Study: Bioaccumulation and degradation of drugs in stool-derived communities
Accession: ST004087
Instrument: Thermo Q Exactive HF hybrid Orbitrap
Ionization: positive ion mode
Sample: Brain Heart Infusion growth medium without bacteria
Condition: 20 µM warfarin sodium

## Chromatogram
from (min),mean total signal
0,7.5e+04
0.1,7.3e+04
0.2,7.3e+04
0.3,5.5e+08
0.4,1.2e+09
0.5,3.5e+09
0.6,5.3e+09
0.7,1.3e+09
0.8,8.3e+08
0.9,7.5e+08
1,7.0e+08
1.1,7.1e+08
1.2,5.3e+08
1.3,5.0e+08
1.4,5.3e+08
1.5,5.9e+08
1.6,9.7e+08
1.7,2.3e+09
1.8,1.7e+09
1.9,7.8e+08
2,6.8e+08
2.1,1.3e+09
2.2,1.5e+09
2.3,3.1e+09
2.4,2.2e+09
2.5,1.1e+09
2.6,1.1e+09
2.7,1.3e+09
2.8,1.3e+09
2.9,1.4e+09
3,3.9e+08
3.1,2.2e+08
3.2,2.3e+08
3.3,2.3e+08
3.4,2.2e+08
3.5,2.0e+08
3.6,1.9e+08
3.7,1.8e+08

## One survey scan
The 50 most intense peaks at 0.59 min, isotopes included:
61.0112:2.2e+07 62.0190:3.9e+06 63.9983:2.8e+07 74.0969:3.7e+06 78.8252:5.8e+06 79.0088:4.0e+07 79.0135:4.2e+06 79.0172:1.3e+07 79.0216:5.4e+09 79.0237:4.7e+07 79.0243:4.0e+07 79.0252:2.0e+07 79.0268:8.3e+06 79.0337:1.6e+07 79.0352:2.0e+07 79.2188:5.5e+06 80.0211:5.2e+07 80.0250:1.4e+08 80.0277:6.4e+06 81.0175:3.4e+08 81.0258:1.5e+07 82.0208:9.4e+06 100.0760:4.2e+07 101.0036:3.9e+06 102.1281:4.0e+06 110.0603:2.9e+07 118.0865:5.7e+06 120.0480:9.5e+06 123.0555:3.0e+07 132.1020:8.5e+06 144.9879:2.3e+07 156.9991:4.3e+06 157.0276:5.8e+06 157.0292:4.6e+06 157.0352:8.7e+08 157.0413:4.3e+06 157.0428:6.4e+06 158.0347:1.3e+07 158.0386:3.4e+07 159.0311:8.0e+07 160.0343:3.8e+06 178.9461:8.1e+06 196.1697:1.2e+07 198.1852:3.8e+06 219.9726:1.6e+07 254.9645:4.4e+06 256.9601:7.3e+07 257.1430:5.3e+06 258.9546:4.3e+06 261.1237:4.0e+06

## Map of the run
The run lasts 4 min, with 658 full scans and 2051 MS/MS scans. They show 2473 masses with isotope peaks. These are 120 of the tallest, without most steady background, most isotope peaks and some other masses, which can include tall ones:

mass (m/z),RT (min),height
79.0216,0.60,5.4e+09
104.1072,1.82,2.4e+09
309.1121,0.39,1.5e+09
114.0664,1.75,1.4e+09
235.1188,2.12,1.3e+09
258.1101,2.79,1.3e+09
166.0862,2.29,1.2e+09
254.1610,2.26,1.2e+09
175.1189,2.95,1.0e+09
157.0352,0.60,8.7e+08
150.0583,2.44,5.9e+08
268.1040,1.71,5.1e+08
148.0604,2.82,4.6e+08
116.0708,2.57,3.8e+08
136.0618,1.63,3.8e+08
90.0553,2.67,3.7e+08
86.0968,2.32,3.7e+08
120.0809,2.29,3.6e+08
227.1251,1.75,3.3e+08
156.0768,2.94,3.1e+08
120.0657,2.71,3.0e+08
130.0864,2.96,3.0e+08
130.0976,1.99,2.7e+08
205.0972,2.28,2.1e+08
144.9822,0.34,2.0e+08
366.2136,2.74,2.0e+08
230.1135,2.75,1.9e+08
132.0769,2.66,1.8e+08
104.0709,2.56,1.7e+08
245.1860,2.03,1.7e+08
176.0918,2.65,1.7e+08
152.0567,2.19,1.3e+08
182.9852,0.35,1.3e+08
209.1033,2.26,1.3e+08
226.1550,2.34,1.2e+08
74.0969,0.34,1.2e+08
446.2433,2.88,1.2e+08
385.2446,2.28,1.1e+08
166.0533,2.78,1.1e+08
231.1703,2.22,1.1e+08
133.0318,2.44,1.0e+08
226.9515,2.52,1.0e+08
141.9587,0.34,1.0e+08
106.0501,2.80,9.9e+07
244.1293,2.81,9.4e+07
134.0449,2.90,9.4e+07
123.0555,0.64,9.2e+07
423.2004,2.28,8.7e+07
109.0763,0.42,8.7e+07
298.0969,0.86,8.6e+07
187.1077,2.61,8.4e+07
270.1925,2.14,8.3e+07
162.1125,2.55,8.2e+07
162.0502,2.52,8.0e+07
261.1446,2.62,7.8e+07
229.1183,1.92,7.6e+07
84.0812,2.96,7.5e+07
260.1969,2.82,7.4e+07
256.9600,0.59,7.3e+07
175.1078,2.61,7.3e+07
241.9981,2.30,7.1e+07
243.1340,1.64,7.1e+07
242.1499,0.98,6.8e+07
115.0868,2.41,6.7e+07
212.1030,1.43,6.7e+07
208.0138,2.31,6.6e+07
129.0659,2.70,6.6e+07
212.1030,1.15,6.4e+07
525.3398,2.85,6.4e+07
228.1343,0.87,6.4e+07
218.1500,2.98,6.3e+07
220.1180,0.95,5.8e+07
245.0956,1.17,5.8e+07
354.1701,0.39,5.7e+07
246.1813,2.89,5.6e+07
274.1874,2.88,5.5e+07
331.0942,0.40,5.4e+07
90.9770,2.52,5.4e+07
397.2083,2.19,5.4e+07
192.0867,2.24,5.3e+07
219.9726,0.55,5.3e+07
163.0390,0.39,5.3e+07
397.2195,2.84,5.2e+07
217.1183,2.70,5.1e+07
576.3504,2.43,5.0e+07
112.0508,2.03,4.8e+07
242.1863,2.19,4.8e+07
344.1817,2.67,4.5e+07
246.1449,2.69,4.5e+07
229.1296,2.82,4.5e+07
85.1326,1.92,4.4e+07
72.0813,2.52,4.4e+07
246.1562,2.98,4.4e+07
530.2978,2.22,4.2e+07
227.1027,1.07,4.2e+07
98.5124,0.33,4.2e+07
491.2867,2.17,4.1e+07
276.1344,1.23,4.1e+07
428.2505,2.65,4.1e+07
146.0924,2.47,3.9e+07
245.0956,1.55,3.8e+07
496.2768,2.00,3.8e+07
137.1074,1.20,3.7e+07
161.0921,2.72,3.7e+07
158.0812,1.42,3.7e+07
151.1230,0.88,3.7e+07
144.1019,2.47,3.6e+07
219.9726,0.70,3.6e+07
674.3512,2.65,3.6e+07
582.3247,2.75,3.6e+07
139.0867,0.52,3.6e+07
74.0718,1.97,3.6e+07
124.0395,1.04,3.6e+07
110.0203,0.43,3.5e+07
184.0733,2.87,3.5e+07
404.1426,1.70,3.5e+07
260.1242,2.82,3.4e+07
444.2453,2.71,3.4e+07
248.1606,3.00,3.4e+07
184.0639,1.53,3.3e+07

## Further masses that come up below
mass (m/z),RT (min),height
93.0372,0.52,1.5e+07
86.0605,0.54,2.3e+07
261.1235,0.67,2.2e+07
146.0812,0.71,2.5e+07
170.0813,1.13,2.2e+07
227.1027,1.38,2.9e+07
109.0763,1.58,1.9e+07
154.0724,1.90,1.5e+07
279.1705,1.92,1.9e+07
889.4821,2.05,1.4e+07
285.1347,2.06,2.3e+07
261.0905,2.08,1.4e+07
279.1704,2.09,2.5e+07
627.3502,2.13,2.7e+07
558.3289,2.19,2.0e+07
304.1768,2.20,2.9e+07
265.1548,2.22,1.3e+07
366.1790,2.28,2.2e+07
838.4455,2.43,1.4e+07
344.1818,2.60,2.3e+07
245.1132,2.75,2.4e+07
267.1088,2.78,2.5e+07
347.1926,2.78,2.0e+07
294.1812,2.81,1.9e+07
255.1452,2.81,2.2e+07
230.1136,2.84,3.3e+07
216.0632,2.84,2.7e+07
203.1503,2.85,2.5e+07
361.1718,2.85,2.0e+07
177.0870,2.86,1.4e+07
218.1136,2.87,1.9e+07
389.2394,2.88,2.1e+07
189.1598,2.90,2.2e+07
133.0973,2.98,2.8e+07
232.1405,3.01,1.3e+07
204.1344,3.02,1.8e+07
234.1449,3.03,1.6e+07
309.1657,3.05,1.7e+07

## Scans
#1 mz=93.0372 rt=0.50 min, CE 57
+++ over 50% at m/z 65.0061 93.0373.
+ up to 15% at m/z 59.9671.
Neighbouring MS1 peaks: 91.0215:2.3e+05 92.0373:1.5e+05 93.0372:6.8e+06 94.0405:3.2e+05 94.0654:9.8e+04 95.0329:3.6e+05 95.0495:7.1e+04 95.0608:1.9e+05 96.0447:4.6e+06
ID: Tentatively 1-methylsulfinylethane, CCS(C)=O (C3H8OS, [M+H]+).
Peaks: 65.0061 = CH5OS+ (loss of C2H4); 93.0373 = C3H9OS+ (precursor)
Candidates for C3H8OS [M+H]+, with the chance of each: 1-methylsulfinylethane, CCS(C)=O, p=0.51; other, p=0.49

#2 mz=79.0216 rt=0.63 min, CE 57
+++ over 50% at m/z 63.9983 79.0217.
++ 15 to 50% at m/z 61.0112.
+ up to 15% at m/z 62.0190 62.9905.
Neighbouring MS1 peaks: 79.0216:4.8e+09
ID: Best structure, with high confidence: Dimethyl sulfoxide, C[S+](C)[O-] (C2H6OS, [M+H]+).
Peaks: 61.0112 = C2H5S+ (loss of H2O); 79.0217 = C2H7OS+ (precursor)
Candidates for C2H6OS [M+H]+, with the chance of each: Dimethyl sulfoxide, C[S+](C)[O-], p=0.90; other, p=0.10

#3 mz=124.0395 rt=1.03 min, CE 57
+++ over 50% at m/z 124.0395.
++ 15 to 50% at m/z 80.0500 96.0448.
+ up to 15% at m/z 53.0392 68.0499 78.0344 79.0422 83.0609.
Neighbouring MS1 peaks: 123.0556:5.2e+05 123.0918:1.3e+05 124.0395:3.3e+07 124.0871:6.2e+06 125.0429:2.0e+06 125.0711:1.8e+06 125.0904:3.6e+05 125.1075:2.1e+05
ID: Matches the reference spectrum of nicotinic acid. Formula C6H5NO2, ion [M+H]+, structure c1ccncc1C(=O)O. Ambiguous: Isonicotinic acid (O=C(O)c1ccncc1) fits too.
Peaks: 53.0392 = C4H5+ (loss of C2HNO2); 68.0499 = C4H6N+ (loss of C2O2); 78.0344 = C5H4N+ (loss of CH2O2); 80.0500 = C5H6N+ (loss of CO2); 96.0448 = C5H6NO+ (loss of CO); 124.0395 = C6H6NO2+ (precursor)

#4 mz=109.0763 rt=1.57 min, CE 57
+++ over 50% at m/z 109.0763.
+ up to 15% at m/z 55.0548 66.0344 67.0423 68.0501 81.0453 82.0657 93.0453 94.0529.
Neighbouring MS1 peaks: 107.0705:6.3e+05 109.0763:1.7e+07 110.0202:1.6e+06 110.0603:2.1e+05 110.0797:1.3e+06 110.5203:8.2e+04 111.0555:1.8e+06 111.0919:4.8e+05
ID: C6H8N2, seen as [M+H]+. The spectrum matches 2-Ethylpyrazine, CCc1cnccn1 (MSI level 2). Regioisomers cannot be ruled out by MS2.
Peaks: 66.0344 = C4H4N+ (loss of C2H5N); 68.0501 = C4H6N+ (loss of C2H3N); 81.0453 = C4H5N2+ (loss of C2H4); 82.0657 = C5H8N+ (loss of HCN); 93.0453 = C5H5N2+ (loss of CH4); 94.0529 = C5H6N2+•; 109.0763 = C6H9N2+ (precursor)

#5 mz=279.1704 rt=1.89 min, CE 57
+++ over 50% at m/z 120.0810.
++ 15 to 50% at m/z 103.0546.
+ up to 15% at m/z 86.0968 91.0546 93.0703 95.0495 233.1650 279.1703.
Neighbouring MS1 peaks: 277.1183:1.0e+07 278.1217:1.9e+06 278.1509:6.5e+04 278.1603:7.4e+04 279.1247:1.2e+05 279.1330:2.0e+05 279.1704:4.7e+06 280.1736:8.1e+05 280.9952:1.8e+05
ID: [M+H]+ of C15H22N2O3; a weak lead is 2-[[(2S)-2-amino-3-phenylpropanoyl]amino]hexanoic acid, CCCCC(NC(=O)C(N)Cc1ccccc1)C(=O)O or something close to it.
Peaks: 86.0968 = C5H12N+ (loss of C10H11NO3); 91.0546 = C7H7+ (loss of C8H16N2O3); 95.0495 = C6H7O+ (loss of C9H16N2O2); 103.0546 = C8H7+ (loss of C7H16N2O3); 120.0810 = C8H10N+ (loss of C7H13NO3); 279.1703 = C15H23N2O3+ (precursor)

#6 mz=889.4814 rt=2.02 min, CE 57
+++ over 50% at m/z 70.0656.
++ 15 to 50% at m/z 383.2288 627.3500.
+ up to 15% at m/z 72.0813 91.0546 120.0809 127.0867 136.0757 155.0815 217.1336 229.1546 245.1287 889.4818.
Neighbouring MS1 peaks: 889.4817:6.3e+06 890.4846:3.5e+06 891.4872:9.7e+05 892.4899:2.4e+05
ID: [M+H]+ of C46H64N8O10; a weak lead is CCC(C)C(NC(=O)C1CCCN1C(=O)CNC(=O)C1CCCN1C(=O)C(Cc1ccccc1)NC(=O)C1CCCN1C(=O)C(Cc1ccc(O)cc1)NC(=O)C(N)C(C)C)C(=O)O or something close to it.
Peaks: 70.0656 = C4H8N+; 72.0813 = C4H10N+; 91.0546 = C7H7+; 120.0809 = C8H10N+; 127.0867 = C6H11N2O+; 136.0757 = C8H10NO+; 155.0815 = C7H11N2O2+; 217.1336 = C13H17N2O+; 229.1546 = C11H21N2O3+; 383.2288 = C17H35O9+; 889.4818 = C46H65N8O10+ (precursor)
Candidates for C46H64N8O10 [M+H]+, with the chance of each: CCC(C)C(NC(=O)C1CCCN1C(=O)CNC(=O)C1CCCN1C(=O)C(Cc1ccccc1)NC(=O)C1CCCN1C(=O)C(Cc1ccc(O)cc1)NC(=O)C(N)C(C)C)C(=O)O, p=0.23; CCC(C)C(NC(=O)C1CCCN1C(=O)CNC(=O)C1CCCN1C(=O)C(Cc1ccccc1)NC(=O)C1CCCN1C(=O)C(NC(=O)C(N)Cc1ccc(O)cc1)C(C)C)C(=O)O (in silico), p=0.03; other, p=0.74

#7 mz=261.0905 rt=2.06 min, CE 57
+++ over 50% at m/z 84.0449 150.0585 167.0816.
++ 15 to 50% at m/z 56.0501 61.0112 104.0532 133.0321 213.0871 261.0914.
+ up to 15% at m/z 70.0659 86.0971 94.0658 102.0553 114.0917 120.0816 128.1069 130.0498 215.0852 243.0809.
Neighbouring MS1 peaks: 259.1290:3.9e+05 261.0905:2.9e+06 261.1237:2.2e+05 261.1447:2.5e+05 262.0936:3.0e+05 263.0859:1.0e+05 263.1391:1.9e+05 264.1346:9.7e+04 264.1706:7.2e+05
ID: C10H16N2O4S, [M+H]+: PyroGlu-Met or an isomer (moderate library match). CSCCC(NC(=O)C1CCC(=O)N1)C(=O)O.
Peaks: 84.0449 = C4H6NO+ (loss of C6H11NO3S); 86.0971 = C5H12N+ (loss of C5H5NO4S); 94.0658 = C6H8N+ (loss of C4H9NO4S); 102.0553 = C4H8NO2+ (loss of C6H9NO2S); 104.0532 = C4H10NS+ (loss of C6H7NO4); 120.0816 = C8H10N+ (loss of C2H7NO4S); 130.0498 = C5H8NO3+ (loss of C5H9NOS); 133.0321 = C5H9O2S+ (loss of C5H8N2O2); 150.0585 = C5H12NO2S+ (loss of C5H5NO2); 167.0816 = C8H11N2O2+ (loss of C2H6O2S); 213.0871 = C9H13N2O4+ (loss of CH4S); 215.0852 = C9H15N2O2S+ (loss of CH2O2); 243.0809 = C10H15N2O3S+ (loss of H2O); 261.0914 = C10H17N2O4S+ (precursor)

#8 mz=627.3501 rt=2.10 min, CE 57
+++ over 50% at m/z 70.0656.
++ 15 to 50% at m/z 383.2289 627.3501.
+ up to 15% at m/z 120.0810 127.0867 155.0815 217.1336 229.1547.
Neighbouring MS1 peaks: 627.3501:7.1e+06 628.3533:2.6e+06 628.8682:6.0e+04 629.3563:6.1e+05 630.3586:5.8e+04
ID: [M+H]+ of C32H46N6O7; probably Isoleucine, L-prolyl-phenylalanyl-prolylglycyl-prolyl-, CCC(C)C(NC(=O)C1CCCN1C(=O)CNC(=O)C1CCCN1C(=O)C(Cc1ccccc1)NC(=O)C1CCCN1)C(=O)O or a near isomer.
Peaks: 70.0656 = C4H8N+; 120.0810 = C8H10N+; 127.0867 = C6H11N2O+; 155.0815 = C7H11N2O2+; 229.1547 = C11H21N2O3+; 627.3501 = C32H47N6O7+ (precursor)

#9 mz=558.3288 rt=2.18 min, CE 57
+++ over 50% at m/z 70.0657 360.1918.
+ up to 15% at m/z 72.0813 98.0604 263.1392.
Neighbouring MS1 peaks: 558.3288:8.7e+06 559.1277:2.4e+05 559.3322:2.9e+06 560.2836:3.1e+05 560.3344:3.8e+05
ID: [M+H]+ of C29H43N5O6; probably CC(C)C(N)C(=O)NC(C(=O)N1CCCC1C(=O)N1CCCC1C(=O)NC(Cc1ccccc1)C(=O)O)C(C)C or a near isomer.
Peaks: 70.0657 = C4H8N+; 72.0813 = C4H10N+; 263.1392 = C14H19N2O3+; 360.1918 = C19H26N3O4+ (loss of C10H18N2O2)

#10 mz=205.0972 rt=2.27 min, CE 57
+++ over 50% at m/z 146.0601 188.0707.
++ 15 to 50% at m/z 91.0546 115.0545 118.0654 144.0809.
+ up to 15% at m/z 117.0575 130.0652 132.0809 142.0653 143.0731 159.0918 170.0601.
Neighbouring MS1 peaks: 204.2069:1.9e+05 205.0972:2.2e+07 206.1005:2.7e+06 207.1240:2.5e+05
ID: Neutral formula C11H12N2O2 ([M+H]+); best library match Tryptophan, SMILES NC(Cc1c[nH]c2ccccc12)C(=O)O.
Peaks: 91.0546 = C7H7+ (loss of C4H6N2O2); 115.0545 = C9H7+ (loss of C2H6N2O2); 117.0575 = C8H7N+•; 118.0654 = C8H8N+ (loss of C3H5NO2); 130.0652 = C9H8N+ indolylmethyl (quinolinium); 132.0809 = C9H10N+ (loss of C2H3NO2); 142.0653 = C10H8N+ (loss of CH5NO2); 143.0731 = C10H9N+•; 144.0809 = C10H10N+ (loss of CH3NO2); 146.0601 = C9H8NO+ (loss of C2H5NO); 159.0918 = C10H11N2+ tryptophan immonium; 170.0601 = C11H8NO+ (loss of H2O + NH3); 188.0707 = C11H10NO2+ (loss of NH3)

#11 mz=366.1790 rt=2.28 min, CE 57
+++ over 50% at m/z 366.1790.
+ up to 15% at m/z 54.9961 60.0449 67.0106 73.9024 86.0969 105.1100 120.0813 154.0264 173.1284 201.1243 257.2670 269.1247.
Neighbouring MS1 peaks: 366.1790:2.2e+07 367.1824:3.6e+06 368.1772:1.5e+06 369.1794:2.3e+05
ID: [M+K]+ of C16H29N3O4; a weak lead is Leu-Val-Pro, CC(C)CC(N)C(=O)NC(C(=O)N1CCCC1C(=O)O)C(C)C or something close to it. This ion alone may not settle the call.
Peaks: 60.0449 = C2H6NO+; 86.0969 = C5H12N+; 120.0813 = C8H10N+; 154.0264 = C5H9KNO2+; 173.1284 = C8H17N2O2+ (loss of C8H12KNO2); 201.1243 = C9H17N2O3+ (loss of C7H12KNO); 366.1790 = C16H29KN3O4+ (precursor)

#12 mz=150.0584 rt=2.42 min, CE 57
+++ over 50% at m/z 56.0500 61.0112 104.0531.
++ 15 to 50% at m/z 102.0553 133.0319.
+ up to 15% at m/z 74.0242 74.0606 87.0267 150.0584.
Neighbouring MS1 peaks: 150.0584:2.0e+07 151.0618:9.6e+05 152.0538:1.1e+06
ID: [M+H]+ of Methionine (C5H11NO2S); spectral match. C(CSC)C(N)C(=O)O.
Peaks: 56.0500 = C3H6N+ (loss of C2H6O2S); 61.0112 = C2H5S+ (loss of C3H7NO2); 74.0242 = C2H4NO2+ (loss of C3H8S); 74.0606 = C3H8NO+ (loss of C2H4OS); 87.0267 = C4H7S+ (loss of CH5NO2); 102.0553 = C4H8NO2+ (loss of CH4S); 104.0531 = C4H10NS+ (loss of CH2O2); 133.0319 = C5H9O2S+ (loss of NH3); 150.0584 = C5H12NO2S+ (precursor)

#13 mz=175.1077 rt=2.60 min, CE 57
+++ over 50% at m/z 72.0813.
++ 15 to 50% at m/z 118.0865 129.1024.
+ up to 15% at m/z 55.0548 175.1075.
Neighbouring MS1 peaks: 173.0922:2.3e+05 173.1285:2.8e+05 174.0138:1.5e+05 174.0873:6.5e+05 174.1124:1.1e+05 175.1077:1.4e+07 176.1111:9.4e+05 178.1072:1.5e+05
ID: Neutral formula C7H14N2O3 ([M+H]+); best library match Gly-Val, SMILES CC(C)C(N=C(O)CN)C(=O)O.
Peaks: 55.0548 = C4H7+ (loss of C3H8N2O3); 72.0813 = C4H10N+ valine immonium; 118.0865 = C5H12NO2+ (loss of C2H3NO); 129.1024 = C6H13N2O+ (loss of CH2O2); 175.1075 = C7H15N2O3+ (precursor)

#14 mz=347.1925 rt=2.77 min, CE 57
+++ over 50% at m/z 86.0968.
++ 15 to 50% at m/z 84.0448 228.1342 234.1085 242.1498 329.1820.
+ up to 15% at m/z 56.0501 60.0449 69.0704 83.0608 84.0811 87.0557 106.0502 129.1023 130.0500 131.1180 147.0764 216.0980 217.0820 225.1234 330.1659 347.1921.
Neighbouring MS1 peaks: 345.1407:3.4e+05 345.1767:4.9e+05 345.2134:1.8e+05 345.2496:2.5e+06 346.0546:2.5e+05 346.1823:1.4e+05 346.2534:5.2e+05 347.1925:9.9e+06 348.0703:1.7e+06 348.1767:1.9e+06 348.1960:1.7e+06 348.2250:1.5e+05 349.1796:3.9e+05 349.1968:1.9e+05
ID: [M+H]+ of C14H26N4O6; a weak lead is Ile-Gln-Ser, CCC(C)C(N)C(=O)NC(CCC(N)=O)C(=O)NC(CO)C(=O)O or something close to it.
Peaks: 56.0501 = C3H6N+; 60.0449 = C2H6NO+; 69.0704 = C5H9+; 83.0608 = C4H7N2+; 84.0448 = C4H6NO+; 84.0811 = C5H10N+; 86.0968 = C5H12N+; 87.0557 = C3H7N2O+; 106.0502 = C3H8NO3+; 130.0500 = C5H8NO3+; 131.1180 = C6H15N2O+; 147.0764 = C5H11N2O3+; 216.0980 = C8H14N3O4+ (loss of C6H13NO2); 217.0820 = C8H13N2O5+ (loss of C6H14N2O); 225.1234 = C11H17N2O3+ (loss of C3H10N2O3); 228.1342 = C10H18N3O3+ (loss of C4H9NO3); 234.1085 = C8H16N3O5+ (loss of C6H11NO); 242.1498 = C11H20N3O3+ (loss of C3H7NO3); 329.1820 = C14H25N4O5+ (loss of H2O); 347.1921 = C14H27N4O6+ (precursor)
Candidates for C14H26N4O6 [M+H]+, with the chance of each: Ile-Gln-Ser, CCC(C)C(N)C(=O)NC(CCC(N)=O)C(=O)NC(CO)C(=O)O, p=0.20; Leu-Gln-Ser, CC(C)CC(N)C(=O)NC(CCC(N)=O)C(=O)NC(CO)C(=O)O, p=0.12; other, p=0.68

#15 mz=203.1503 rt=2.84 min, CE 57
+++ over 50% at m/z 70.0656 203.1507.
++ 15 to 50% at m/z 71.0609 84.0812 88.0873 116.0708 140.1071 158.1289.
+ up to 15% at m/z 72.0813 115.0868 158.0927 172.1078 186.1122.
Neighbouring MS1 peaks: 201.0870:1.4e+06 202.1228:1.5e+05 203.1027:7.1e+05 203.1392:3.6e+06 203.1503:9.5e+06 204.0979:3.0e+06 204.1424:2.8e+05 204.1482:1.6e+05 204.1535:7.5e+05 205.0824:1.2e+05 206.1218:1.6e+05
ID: Tentatively Symmetric dimethylarginine, CN=C(NC)NCCCC(N)C(=O)O (C8H18N4O2, [M+H]+).
Peaks: 70.0656 = C4H8N+ (loss of C4H11N3O2); 71.0609 = C3H7N2+ (loss of C5H12N2O2); 84.0812 = C5H10N+ (loss of C3H9N3O2); 88.0873 = C3H10N3+ (loss of C5H9NO2); 116.0708 = C5H10NO2+ (loss of C3H9N3); 158.0927 = C6H12N3O2+ (loss of C2H7N); 158.1289 = C7H16N3O+ (loss of CH3NO); 203.1507 = C8H19N4O2+ (precursor)
Candidates for C8H18N4O2 [M+H]+, with the chance of each: Symmetric dimethylarginine, CN=C(NC)NCCCC(N)C(=O)O, p=0.63; N,N-dimethylarginine, [H]N=C(NCCCC(N)C(=O)O)N(C)C, p=0.03; other, p=0.34

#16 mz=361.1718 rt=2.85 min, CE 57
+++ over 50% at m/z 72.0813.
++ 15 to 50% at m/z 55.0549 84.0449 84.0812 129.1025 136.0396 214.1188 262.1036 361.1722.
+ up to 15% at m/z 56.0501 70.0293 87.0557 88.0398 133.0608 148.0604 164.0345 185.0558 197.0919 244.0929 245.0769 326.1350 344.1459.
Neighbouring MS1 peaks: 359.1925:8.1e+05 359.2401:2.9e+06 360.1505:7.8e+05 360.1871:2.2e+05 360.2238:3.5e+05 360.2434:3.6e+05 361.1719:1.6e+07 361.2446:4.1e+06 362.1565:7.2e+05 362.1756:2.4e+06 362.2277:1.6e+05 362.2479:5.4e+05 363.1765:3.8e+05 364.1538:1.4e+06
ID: [M+H]+ of C14H24N4O7; a weak lead is Val-Asn-Glu, CC(C)C(N)C(=O)NC(CC(N)=O)C(=O)NC(CCC(=O)O)C(=O)O or something close to it.
Peaks: 55.0549 = C4H7+; 56.0501 = C3H6N+; 70.0293 = C3H4NO+; 72.0813 = C4H10N+; 84.0449 = C4H6NO+; 84.0812 = C5H10N+; 87.0557 = C3H7N2O+; 88.0398 = C3H6NO2+; 129.1025 = C6H13N2O+; 133.0608 = C4H9N2O3+; 136.0396 = C7H6NO2+; 148.0604 = C5H10NO4+; 164.0345 = C8H6NO3+; 185.0558 = C7H9N2O4+ (loss of C7H16N2O3); 197.0919 = C9H13N2O3+ (loss of C5H12N2O4); 214.1188 = C9H16N3O3+ (loss of C5H9NO4); 244.0929 = C9H14N3O5+ (loss of C5H11NO2); 245.0769 = C9H13N2O6+ (loss of C5H12N2O); 262.1036 = C9H16N3O6+ (loss of C5H9NO); 326.1350 = C14H20N3O6+ (loss of H2O + NH3); 344.1459 = C14H22N3O7+ (loss of NH3); 361.1722 = C14H25N4O7+ (precursor)

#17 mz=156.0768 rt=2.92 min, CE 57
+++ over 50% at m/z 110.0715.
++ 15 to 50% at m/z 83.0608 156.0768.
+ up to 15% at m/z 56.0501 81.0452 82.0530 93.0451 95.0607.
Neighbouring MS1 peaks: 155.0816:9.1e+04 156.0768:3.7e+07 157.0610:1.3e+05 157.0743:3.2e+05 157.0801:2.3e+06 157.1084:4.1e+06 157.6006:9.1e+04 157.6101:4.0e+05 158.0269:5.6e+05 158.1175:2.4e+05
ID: [M+H]+ of histidine (C6H9N3O2); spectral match. NC(Cc1cnc[nH]1)C(=O)O.
Peaks: 56.0501 = C3H6N+ (loss of C3H4N2O2); 81.0452 = C4H5N2+ (loss of C2H5NO2); 83.0608 = C4H7N2+ (loss of C2H3NO2); 93.0451 = C5H5N2+ (loss of CH5NO2); 95.0607 = C5H7N2+ (loss of CH3NO2); 110.0715 = C5H8N3+ histidine immonium; 156.0768 = C6H10N3O2+ (precursor)

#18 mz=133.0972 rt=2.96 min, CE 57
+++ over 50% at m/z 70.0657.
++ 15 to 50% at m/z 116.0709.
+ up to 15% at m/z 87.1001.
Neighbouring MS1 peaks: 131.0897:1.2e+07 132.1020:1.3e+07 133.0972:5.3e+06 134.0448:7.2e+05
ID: Likely Ornithine, NCCCC(N)C(=O)O (C5H12N2O2, [M+H]+).
Peaks: 70.0657 = C4H8N+ (loss of CH5NO2); 116.0709 = C5H10NO2+ (loss of NH3)
Candidates for C5H12N2O2 [M+H]+, with the chance of each: Ornithine, NCCCC(N)C(=O)O, p=0.83; other, p=0.17

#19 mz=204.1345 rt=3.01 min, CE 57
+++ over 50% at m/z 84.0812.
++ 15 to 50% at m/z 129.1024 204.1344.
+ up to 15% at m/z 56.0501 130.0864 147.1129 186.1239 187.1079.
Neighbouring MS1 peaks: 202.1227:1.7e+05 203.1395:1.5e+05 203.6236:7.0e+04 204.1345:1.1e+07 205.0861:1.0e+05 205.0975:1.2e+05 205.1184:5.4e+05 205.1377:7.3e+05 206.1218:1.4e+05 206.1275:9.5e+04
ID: [M+H]+ of C8H17N3O3; a weak lead is GK dipeptide, NCCCCC(NC(=O)CN)C(=O)O or something close to it. Class: Carboxylic acids and derivatives.
Peaks: 56.0501 = C3H6N+ (loss of C5H12N2O3); 84.0812 = C5H10N+ (loss of C3H8N2O3); 129.1024 = C6H13N2O+ (loss of C2H5NO2); 130.0864 = C6H12NO2+ (loss of C2H6N2O); 147.1129 = C6H15N2O2+ (loss of C2H3NO); 187.1079 = C8H15N2O3+ (loss of NH3); 204.1344 = C8H18N3O3+ (precursor)

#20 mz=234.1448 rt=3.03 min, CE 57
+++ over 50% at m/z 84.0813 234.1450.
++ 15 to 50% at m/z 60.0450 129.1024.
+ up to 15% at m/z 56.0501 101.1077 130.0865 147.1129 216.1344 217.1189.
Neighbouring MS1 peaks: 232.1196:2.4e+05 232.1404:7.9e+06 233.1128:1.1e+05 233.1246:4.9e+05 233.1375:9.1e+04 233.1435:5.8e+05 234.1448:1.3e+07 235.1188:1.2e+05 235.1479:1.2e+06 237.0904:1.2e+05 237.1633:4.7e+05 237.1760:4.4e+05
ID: [M+H]+ of C9H19N3O4; probably Seryl-lysine, NCCCCC(NC(=O)C(N)CO)C(=O)O or a near isomer.
Peaks: 56.0501 = C3H6N+ (loss of C6H14N2O4); 60.0450 = C2H6NO+ (loss of C7H14N2O3); 84.0813 = C5H10N+ (loss of C4H10N2O4); 101.1077 = C5H13N2+ (loss of C4H7NO4); 129.1024 = C6H13N2O+ (loss of C3H7NO3); 130.0865 = C6H12NO2+ (loss of C3H8N2O2); 147.1129 = C6H15N2O2+ (loss of C3H5NO2); 216.1344 = C9H18N3O3+ (loss of H2O); 217.1189 = C9H17N2O4+ (loss of NH3); 234.1450 = C9H20N3O4+ (precursor)

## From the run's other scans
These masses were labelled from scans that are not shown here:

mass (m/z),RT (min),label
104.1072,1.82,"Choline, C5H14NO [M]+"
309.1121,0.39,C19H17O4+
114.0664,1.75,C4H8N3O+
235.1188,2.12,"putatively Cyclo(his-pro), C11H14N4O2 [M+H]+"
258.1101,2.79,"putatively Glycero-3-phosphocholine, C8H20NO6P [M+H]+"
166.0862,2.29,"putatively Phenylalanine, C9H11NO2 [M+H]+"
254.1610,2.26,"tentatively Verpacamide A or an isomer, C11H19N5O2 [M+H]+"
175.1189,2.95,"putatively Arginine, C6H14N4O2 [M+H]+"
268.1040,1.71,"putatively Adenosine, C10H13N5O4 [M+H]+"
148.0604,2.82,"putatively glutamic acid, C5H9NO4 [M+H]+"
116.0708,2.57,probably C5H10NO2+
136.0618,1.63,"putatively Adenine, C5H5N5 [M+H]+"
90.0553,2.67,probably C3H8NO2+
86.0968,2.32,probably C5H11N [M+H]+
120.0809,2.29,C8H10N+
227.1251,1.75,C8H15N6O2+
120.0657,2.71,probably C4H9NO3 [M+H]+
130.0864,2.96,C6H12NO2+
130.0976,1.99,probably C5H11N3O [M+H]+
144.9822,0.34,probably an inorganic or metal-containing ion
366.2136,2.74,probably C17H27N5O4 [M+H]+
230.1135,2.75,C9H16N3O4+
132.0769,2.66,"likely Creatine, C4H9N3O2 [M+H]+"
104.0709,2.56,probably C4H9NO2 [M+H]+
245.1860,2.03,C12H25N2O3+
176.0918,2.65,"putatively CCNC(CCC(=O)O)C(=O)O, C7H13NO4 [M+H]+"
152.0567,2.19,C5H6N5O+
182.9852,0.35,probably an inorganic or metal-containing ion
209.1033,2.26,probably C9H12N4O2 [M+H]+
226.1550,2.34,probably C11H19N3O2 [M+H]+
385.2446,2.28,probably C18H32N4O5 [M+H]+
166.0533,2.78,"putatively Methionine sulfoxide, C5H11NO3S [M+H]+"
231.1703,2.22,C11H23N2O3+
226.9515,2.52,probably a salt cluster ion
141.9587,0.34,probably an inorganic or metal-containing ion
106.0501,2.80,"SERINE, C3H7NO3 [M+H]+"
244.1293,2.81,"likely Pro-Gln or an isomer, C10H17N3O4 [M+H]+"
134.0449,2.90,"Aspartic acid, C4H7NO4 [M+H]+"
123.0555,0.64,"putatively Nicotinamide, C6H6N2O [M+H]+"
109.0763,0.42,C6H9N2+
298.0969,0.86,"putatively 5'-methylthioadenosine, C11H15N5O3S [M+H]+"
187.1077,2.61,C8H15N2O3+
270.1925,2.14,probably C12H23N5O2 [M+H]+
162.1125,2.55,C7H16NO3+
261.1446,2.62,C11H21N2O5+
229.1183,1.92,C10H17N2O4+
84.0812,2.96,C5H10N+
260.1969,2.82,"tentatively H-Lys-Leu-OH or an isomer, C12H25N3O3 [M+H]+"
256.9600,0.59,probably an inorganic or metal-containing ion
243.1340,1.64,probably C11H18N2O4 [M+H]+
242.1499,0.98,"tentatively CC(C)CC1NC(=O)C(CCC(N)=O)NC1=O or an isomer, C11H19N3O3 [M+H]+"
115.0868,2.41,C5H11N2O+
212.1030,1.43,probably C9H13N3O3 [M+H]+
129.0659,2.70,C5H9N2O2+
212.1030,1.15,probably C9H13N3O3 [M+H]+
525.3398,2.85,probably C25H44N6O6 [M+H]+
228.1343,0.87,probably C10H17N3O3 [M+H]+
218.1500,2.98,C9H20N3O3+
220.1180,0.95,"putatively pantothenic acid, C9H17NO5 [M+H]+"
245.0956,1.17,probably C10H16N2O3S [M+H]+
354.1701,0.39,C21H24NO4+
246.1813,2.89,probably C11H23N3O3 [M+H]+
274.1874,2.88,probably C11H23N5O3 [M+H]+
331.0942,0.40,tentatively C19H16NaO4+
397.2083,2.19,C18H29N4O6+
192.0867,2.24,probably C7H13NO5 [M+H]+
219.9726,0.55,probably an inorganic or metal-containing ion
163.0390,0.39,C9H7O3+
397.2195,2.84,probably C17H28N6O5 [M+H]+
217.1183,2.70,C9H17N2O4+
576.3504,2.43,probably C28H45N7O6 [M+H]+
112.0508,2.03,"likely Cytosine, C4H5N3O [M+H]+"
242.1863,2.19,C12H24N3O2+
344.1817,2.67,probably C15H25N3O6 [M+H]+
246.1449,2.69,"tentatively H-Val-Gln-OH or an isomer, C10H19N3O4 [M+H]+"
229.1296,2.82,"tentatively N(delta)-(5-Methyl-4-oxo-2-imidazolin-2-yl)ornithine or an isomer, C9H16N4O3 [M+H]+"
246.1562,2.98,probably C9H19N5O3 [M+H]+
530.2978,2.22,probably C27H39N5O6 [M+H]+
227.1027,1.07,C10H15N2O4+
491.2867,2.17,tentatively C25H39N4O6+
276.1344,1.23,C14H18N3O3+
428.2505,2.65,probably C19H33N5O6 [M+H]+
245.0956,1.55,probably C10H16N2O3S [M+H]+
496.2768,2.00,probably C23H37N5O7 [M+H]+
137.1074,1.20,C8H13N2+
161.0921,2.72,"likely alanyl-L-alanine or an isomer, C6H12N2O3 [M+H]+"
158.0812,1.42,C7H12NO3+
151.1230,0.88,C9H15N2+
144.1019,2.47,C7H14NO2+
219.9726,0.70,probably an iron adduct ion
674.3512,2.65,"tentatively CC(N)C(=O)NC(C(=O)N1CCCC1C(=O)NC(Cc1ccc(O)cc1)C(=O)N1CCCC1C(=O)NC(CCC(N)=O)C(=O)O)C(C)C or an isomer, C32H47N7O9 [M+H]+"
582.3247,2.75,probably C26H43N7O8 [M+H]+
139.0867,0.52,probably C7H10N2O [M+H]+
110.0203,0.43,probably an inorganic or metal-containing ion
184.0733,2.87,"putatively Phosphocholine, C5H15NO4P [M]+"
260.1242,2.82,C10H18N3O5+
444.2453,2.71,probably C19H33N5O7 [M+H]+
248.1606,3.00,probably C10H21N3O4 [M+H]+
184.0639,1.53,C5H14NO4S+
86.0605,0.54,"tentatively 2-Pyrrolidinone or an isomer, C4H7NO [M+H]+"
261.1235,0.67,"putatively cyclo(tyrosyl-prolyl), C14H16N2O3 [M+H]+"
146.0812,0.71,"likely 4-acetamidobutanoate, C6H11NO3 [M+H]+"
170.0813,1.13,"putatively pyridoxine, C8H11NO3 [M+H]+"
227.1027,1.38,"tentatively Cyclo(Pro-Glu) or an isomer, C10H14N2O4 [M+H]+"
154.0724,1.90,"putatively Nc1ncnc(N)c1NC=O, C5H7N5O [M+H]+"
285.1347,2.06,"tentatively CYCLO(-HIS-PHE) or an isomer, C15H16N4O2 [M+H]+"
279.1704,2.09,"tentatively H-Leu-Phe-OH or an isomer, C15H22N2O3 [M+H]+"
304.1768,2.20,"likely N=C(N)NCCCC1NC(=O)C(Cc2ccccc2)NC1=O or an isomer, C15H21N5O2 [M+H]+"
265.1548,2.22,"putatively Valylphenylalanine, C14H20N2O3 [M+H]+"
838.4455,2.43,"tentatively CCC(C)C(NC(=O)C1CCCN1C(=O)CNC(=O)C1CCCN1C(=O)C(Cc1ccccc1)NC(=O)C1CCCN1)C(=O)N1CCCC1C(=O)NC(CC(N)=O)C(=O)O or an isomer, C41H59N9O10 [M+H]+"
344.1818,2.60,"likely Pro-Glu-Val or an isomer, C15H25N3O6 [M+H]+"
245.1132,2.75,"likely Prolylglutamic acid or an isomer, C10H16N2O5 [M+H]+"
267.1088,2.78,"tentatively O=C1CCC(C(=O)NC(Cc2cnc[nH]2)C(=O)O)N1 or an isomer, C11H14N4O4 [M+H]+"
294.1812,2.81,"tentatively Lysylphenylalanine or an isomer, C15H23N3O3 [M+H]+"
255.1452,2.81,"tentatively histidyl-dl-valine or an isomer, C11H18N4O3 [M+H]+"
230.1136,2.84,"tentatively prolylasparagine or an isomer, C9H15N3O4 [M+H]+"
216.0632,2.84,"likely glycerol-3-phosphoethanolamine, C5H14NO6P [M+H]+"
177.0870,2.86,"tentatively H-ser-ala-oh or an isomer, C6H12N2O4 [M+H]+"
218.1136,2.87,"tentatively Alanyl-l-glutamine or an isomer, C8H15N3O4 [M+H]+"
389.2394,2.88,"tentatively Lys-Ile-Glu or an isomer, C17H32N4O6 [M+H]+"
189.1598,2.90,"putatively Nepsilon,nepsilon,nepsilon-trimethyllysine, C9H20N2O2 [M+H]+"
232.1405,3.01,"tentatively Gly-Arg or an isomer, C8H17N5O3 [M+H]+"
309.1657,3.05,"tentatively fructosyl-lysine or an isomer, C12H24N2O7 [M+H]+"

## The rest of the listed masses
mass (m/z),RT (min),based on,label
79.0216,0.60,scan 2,"Dimethyl sulfoxide, C2H6OS [M+H]+, usually a lab contaminant"
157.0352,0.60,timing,"probably [2M+H]+ of the molecule that gives 79.0216 (Dimethyl sulfoxide), usually a lab contaminant"
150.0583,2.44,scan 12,"putatively Methionine, C5H11NO2S [M+H]+"
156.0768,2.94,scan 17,"putatively histidine, C6H9N3O2 [M+H]+"
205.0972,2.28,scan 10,"putatively Tryptophan, C11H12N2O2 [M+H]+"
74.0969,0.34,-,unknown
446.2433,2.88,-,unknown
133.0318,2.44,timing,probably [M+H-NH3]+ of the molecule that gives 150.0583 (putatively Methionine)
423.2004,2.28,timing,probably [M+K]+ of the molecule that gives 385.2446 (C18H32N4O5)
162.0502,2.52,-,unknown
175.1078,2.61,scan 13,"putatively Gly-Val, C7H14N2O3 [M+H]+"
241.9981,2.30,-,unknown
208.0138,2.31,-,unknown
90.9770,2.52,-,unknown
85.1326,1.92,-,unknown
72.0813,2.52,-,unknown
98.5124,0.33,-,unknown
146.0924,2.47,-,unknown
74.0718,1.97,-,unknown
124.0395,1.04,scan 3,"putatively nicotinic acid or an isomer, C6H5NO2 [M+H]+"
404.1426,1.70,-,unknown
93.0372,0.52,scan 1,"tentatively 1-methylsulfinylethane, C3H8OS [M+H]+"
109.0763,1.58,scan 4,"putatively 2-Ethylpyrazine, C6H8N2 [M+H]+"
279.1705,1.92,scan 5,"tentatively 2-[[(2S)-2-amino-3-phenylpropanoyl]amino]hexanoic acid or an isomer, C15H22N2O3 [M+H]+"
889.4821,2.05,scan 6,"tentatively CCC(C)C(NC(=O)C1CCCN1C(=O)CNC(=O)C1CCCN1C(=O)C(Cc1ccccc1)NC(=O)C1CCCN1C(=O)C(Cc1ccc(O)cc1)NC(=O)C(N)C(C)C)C(=O)O or an isomer, C46H64N8O10 [M+H]+"
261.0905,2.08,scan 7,"tentatively PyroGlu-Met or an isomer, C10H16N2O4S [M+H]+"
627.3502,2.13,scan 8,"likely Isoleucine, L-prolyl-phenylalanyl-prolylglycyl-prolyl- or an isomer, C32H46N6O7 [M+H]+"
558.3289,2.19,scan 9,"likely CC(C)C(N)C(=O)NC(C(=O)N1CCCC1C(=O)N1CCCC1C(=O)NC(Cc1ccccc1)C(=O)O)C(C)C or an isomer, C29H43N5O6 [M+H]+"
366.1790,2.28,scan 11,"tentatively Leu-Val-Pro or an isomer, C16H29N3O4 [M+K]+"
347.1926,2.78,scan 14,"tentatively Ile-Gln-Ser or an isomer, C14H26N4O6 [M+H]+"
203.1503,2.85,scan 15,"tentatively Symmetric dimethylarginine, C8H18N4O2 [M+H]+"
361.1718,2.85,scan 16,"tentatively Val-Asn-Glu or an isomer, C14H24N4O7 [M+H]+"
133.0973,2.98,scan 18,"likely Ornithine, C5H12N2O2 [M+H]+"
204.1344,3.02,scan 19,"tentatively GK dipeptide or an isomer, C8H17N3O3 [M+H]+"
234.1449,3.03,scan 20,"likely Seryl-lysine or an isomer, C9H19N3O4 [M+H]+"

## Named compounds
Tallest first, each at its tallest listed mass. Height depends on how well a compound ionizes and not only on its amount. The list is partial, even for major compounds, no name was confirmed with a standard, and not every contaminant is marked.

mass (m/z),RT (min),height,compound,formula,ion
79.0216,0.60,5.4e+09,"Dimethyl sulfoxide, usually a lab contaminant",C2H6OS,[M+H]+
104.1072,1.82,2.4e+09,Choline,C5H14NO,[M]+
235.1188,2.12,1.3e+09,putatively Cyclo(his-pro),C11H14N4O2,[M+H]+
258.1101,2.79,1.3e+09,putatively Glycero-3-phosphocholine,C8H20NO6P,[M+H]+
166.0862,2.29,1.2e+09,putatively Phenylalanine,C9H11NO2,[M+H]+
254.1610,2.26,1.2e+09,tentatively Verpacamide A or an isomer,C11H19N5O2,[M+H]+
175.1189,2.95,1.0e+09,putatively Arginine,C6H14N4O2,[M+H]+
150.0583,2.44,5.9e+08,putatively Methionine,C5H11NO2S,[M+H]+
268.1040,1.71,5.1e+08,putatively Adenosine,C10H13N5O4,[M+H]+
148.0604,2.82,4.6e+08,putatively glutamic acid,C5H9NO4,[M+H]+
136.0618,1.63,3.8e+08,putatively Adenine,C5H5N5,[M+H]+
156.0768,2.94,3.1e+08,putatively histidine,C6H9N3O2,[M+H]+
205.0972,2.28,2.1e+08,putatively Tryptophan,C11H12N2O2,[M+H]+
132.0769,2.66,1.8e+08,likely Creatine,C4H9N3O2,[M+H]+
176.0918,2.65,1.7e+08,putatively CCNC(CCC(=O)O)C(=O)O,C7H13NO4,[M+H]+
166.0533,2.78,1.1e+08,putatively Methionine sulfoxide,C5H11NO3S,[M+H]+
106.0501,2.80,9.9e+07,SERINE,C3H7NO3,[M+H]+
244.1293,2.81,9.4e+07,likely Pro-Gln or an isomer,C10H17N3O4,[M+H]+
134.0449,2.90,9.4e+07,Aspartic acid,C4H7NO4,[M+H]+
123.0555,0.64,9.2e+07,putatively Nicotinamide,C6H6N2O,[M+H]+
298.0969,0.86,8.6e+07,putatively 5'-methylthioadenosine,C11H15N5O3S,[M+H]+
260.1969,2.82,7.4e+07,tentatively H-Lys-Leu-OH or an isomer,C12H25N3O3,[M+H]+
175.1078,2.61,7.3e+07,putatively Gly-Val,C7H14N2O3,[M+H]+
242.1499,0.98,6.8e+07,tentatively CC(C)CC1NC(=O)C(CCC(N)=O)NC1=O or an isomer,C11H19N3O3,[M+H]+
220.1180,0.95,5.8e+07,putatively pantothenic acid,C9H17NO5,[M+H]+
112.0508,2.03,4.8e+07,likely Cytosine,C4H5N3O,[M+H]+
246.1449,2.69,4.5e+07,tentatively H-Val-Gln-OH or an isomer,C10H19N3O4,[M+H]+
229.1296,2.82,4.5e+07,tentatively N(delta)-(5-Methyl-4-oxo-2-imidazolin-2-yl)ornithine or an isomer,C9H16N4O3,[M+H]+
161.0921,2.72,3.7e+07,likely alanyl-L-alanine or an isomer,C6H12N2O3,[M+H]+
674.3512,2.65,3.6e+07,tentatively CC(N)C(=O)NC(C(=O)N1CCCC1C(=O)NC(Cc1ccc(O)cc1)C(=O)N1CCCC1C(=O)NC(CCC(N)=O)C(=O)O)C(C)C or an isomer,C32H47N7O9,[M+H]+
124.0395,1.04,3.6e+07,putatively nicotinic acid or an isomer,C6H5NO2,[M+H]+
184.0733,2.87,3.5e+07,putatively Phosphocholine,C5H15NO4P,[M]+
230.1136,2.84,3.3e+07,tentatively prolylasparagine or an isomer,C9H15N3O4,[M+H]+
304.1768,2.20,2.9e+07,likely N=C(N)NCCCC1NC(=O)C(Cc2ccccc2)NC1=O or an isomer,C15H21N5O2,[M+H]+
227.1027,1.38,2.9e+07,tentatively Cyclo(Pro-Glu) or an isomer,C10H14N2O4,[M+H]+
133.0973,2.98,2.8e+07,likely Ornithine,C5H12N2O2,[M+H]+
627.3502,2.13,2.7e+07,"likely Isoleucine, L-prolyl-phenylalanyl-prolylglycyl-prolyl- or an isomer",C32H46N6O7,[M+H]+
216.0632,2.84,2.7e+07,likely glycerol-3-phosphoethanolamine,C5H14NO6P,[M+H]+
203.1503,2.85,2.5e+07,tentatively Symmetric dimethylarginine,C8H18N4O2,[M+H]+
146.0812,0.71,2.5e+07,likely 4-acetamidobutanoate,C6H11NO3,[M+H]+
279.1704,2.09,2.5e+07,tentatively H-Leu-Phe-OH or an isomer,C15H22N2O3,[M+H]+
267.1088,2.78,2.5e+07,tentatively O=C1CCC(C(=O)NC(Cc2cnc[nH]2)C(=O)O)N1 or an isomer,C11H14N4O4,[M+H]+
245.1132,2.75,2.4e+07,likely Prolylglutamic acid or an isomer,C10H16N2O5,[M+H]+
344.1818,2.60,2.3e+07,likely Pro-Glu-Val or an isomer,C15H25N3O6,[M+H]+
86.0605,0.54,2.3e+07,tentatively 2-Pyrrolidinone or an isomer,C4H7NO,[M+H]+
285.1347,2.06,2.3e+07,tentatively CYCLO(-HIS-PHE) or an isomer,C15H16N4O2,[M+H]+
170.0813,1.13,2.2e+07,putatively pyridoxine,C8H11NO3,[M+H]+
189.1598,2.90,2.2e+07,"putatively Nepsilon,nepsilon,nepsilon-trimethyllysine",C9H20N2O2,[M+H]+
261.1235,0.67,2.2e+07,putatively cyclo(tyrosyl-prolyl),C14H16N2O3,[M+H]+
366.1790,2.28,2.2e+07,tentatively Leu-Val-Pro or an isomer,C16H29N3O4,[M+K]+
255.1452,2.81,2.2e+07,tentatively histidyl-dl-valine or an isomer,C11H18N4O3,[M+H]+
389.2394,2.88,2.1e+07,tentatively Lys-Ile-Glu or an isomer,C17H32N4O6,[M+H]+
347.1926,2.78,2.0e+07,tentatively Ile-Gln-Ser or an isomer,C14H26N4O6,[M+H]+
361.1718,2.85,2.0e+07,tentatively Val-Asn-Glu or an isomer,C14H24N4O7,[M+H]+
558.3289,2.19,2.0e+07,likely CC(C)C(N)C(=O)NC(C(=O)N1CCCC1C(=O)N1CCCC1C(=O)NC(Cc1ccccc1)C(=O)O)C(C)C or an isomer,C29H43N5O6,[M+H]+
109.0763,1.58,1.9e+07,putatively 2-Ethylpyrazine,C6H8N2,[M+H]+
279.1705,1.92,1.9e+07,tentatively 2-[[(2S)-2-amino-3-phenylpropanoyl]amino]hexanoic acid or an isomer,C15H22N2O3,[M+H]+
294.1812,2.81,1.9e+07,tentatively Lysylphenylalanine or an isomer,C15H23N3O3,[M+H]+
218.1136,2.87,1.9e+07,tentatively Alanyl-l-glutamine or an isomer,C8H15N3O4,[M+H]+
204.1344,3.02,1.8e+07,tentatively GK dipeptide or an isomer,C8H17N3O3,[M+H]+
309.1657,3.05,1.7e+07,tentatively fructosyl-lysine or an isomer,C12H24N2O7,[M+H]+
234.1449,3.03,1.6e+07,likely Seryl-lysine or an isomer,C9H19N3O4,[M+H]+
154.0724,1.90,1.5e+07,putatively Nc1ncnc(N)c1NC=O,C5H7N5O,[M+H]+
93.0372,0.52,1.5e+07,tentatively 1-methylsulfinylethane,C3H8OS,[M+H]+
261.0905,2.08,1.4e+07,tentatively PyroGlu-Met or an isomer,C10H16N2O4S,[M+H]+
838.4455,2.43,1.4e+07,tentatively CCC(C)C(NC(=O)C1CCCN1C(=O)CNC(=O)C1CCCN1C(=O)C(Cc1ccccc1)NC(=O)C1CCCN1)C(=O)N1CCCC1C(=O)NC(CC(N)=O)C(=O)O or an isomer,C41H59N9O10,[M+H]+
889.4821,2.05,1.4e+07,tentatively CCC(C)C(NC(=O)C1CCCN1C(=O)CNC(=O)C1CCCN1C(=O)C(Cc1ccccc1)NC(=O)C1CCCN1C(=O)C(Cc1ccc(O)cc1)NC(=O)C(N)C(C)C)C(=O)O or an isomer,C46H64N8O10,[M+H]+
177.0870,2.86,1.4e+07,tentatively H-ser-ala-oh or an isomer,C6H12N2O4,[M+H]+
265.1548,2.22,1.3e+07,putatively Valylphenylalanine,C14H20N2O3,[M+H]+
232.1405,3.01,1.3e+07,tentatively Gly-Arg or an isomer,C8H17N5O3,[M+H]+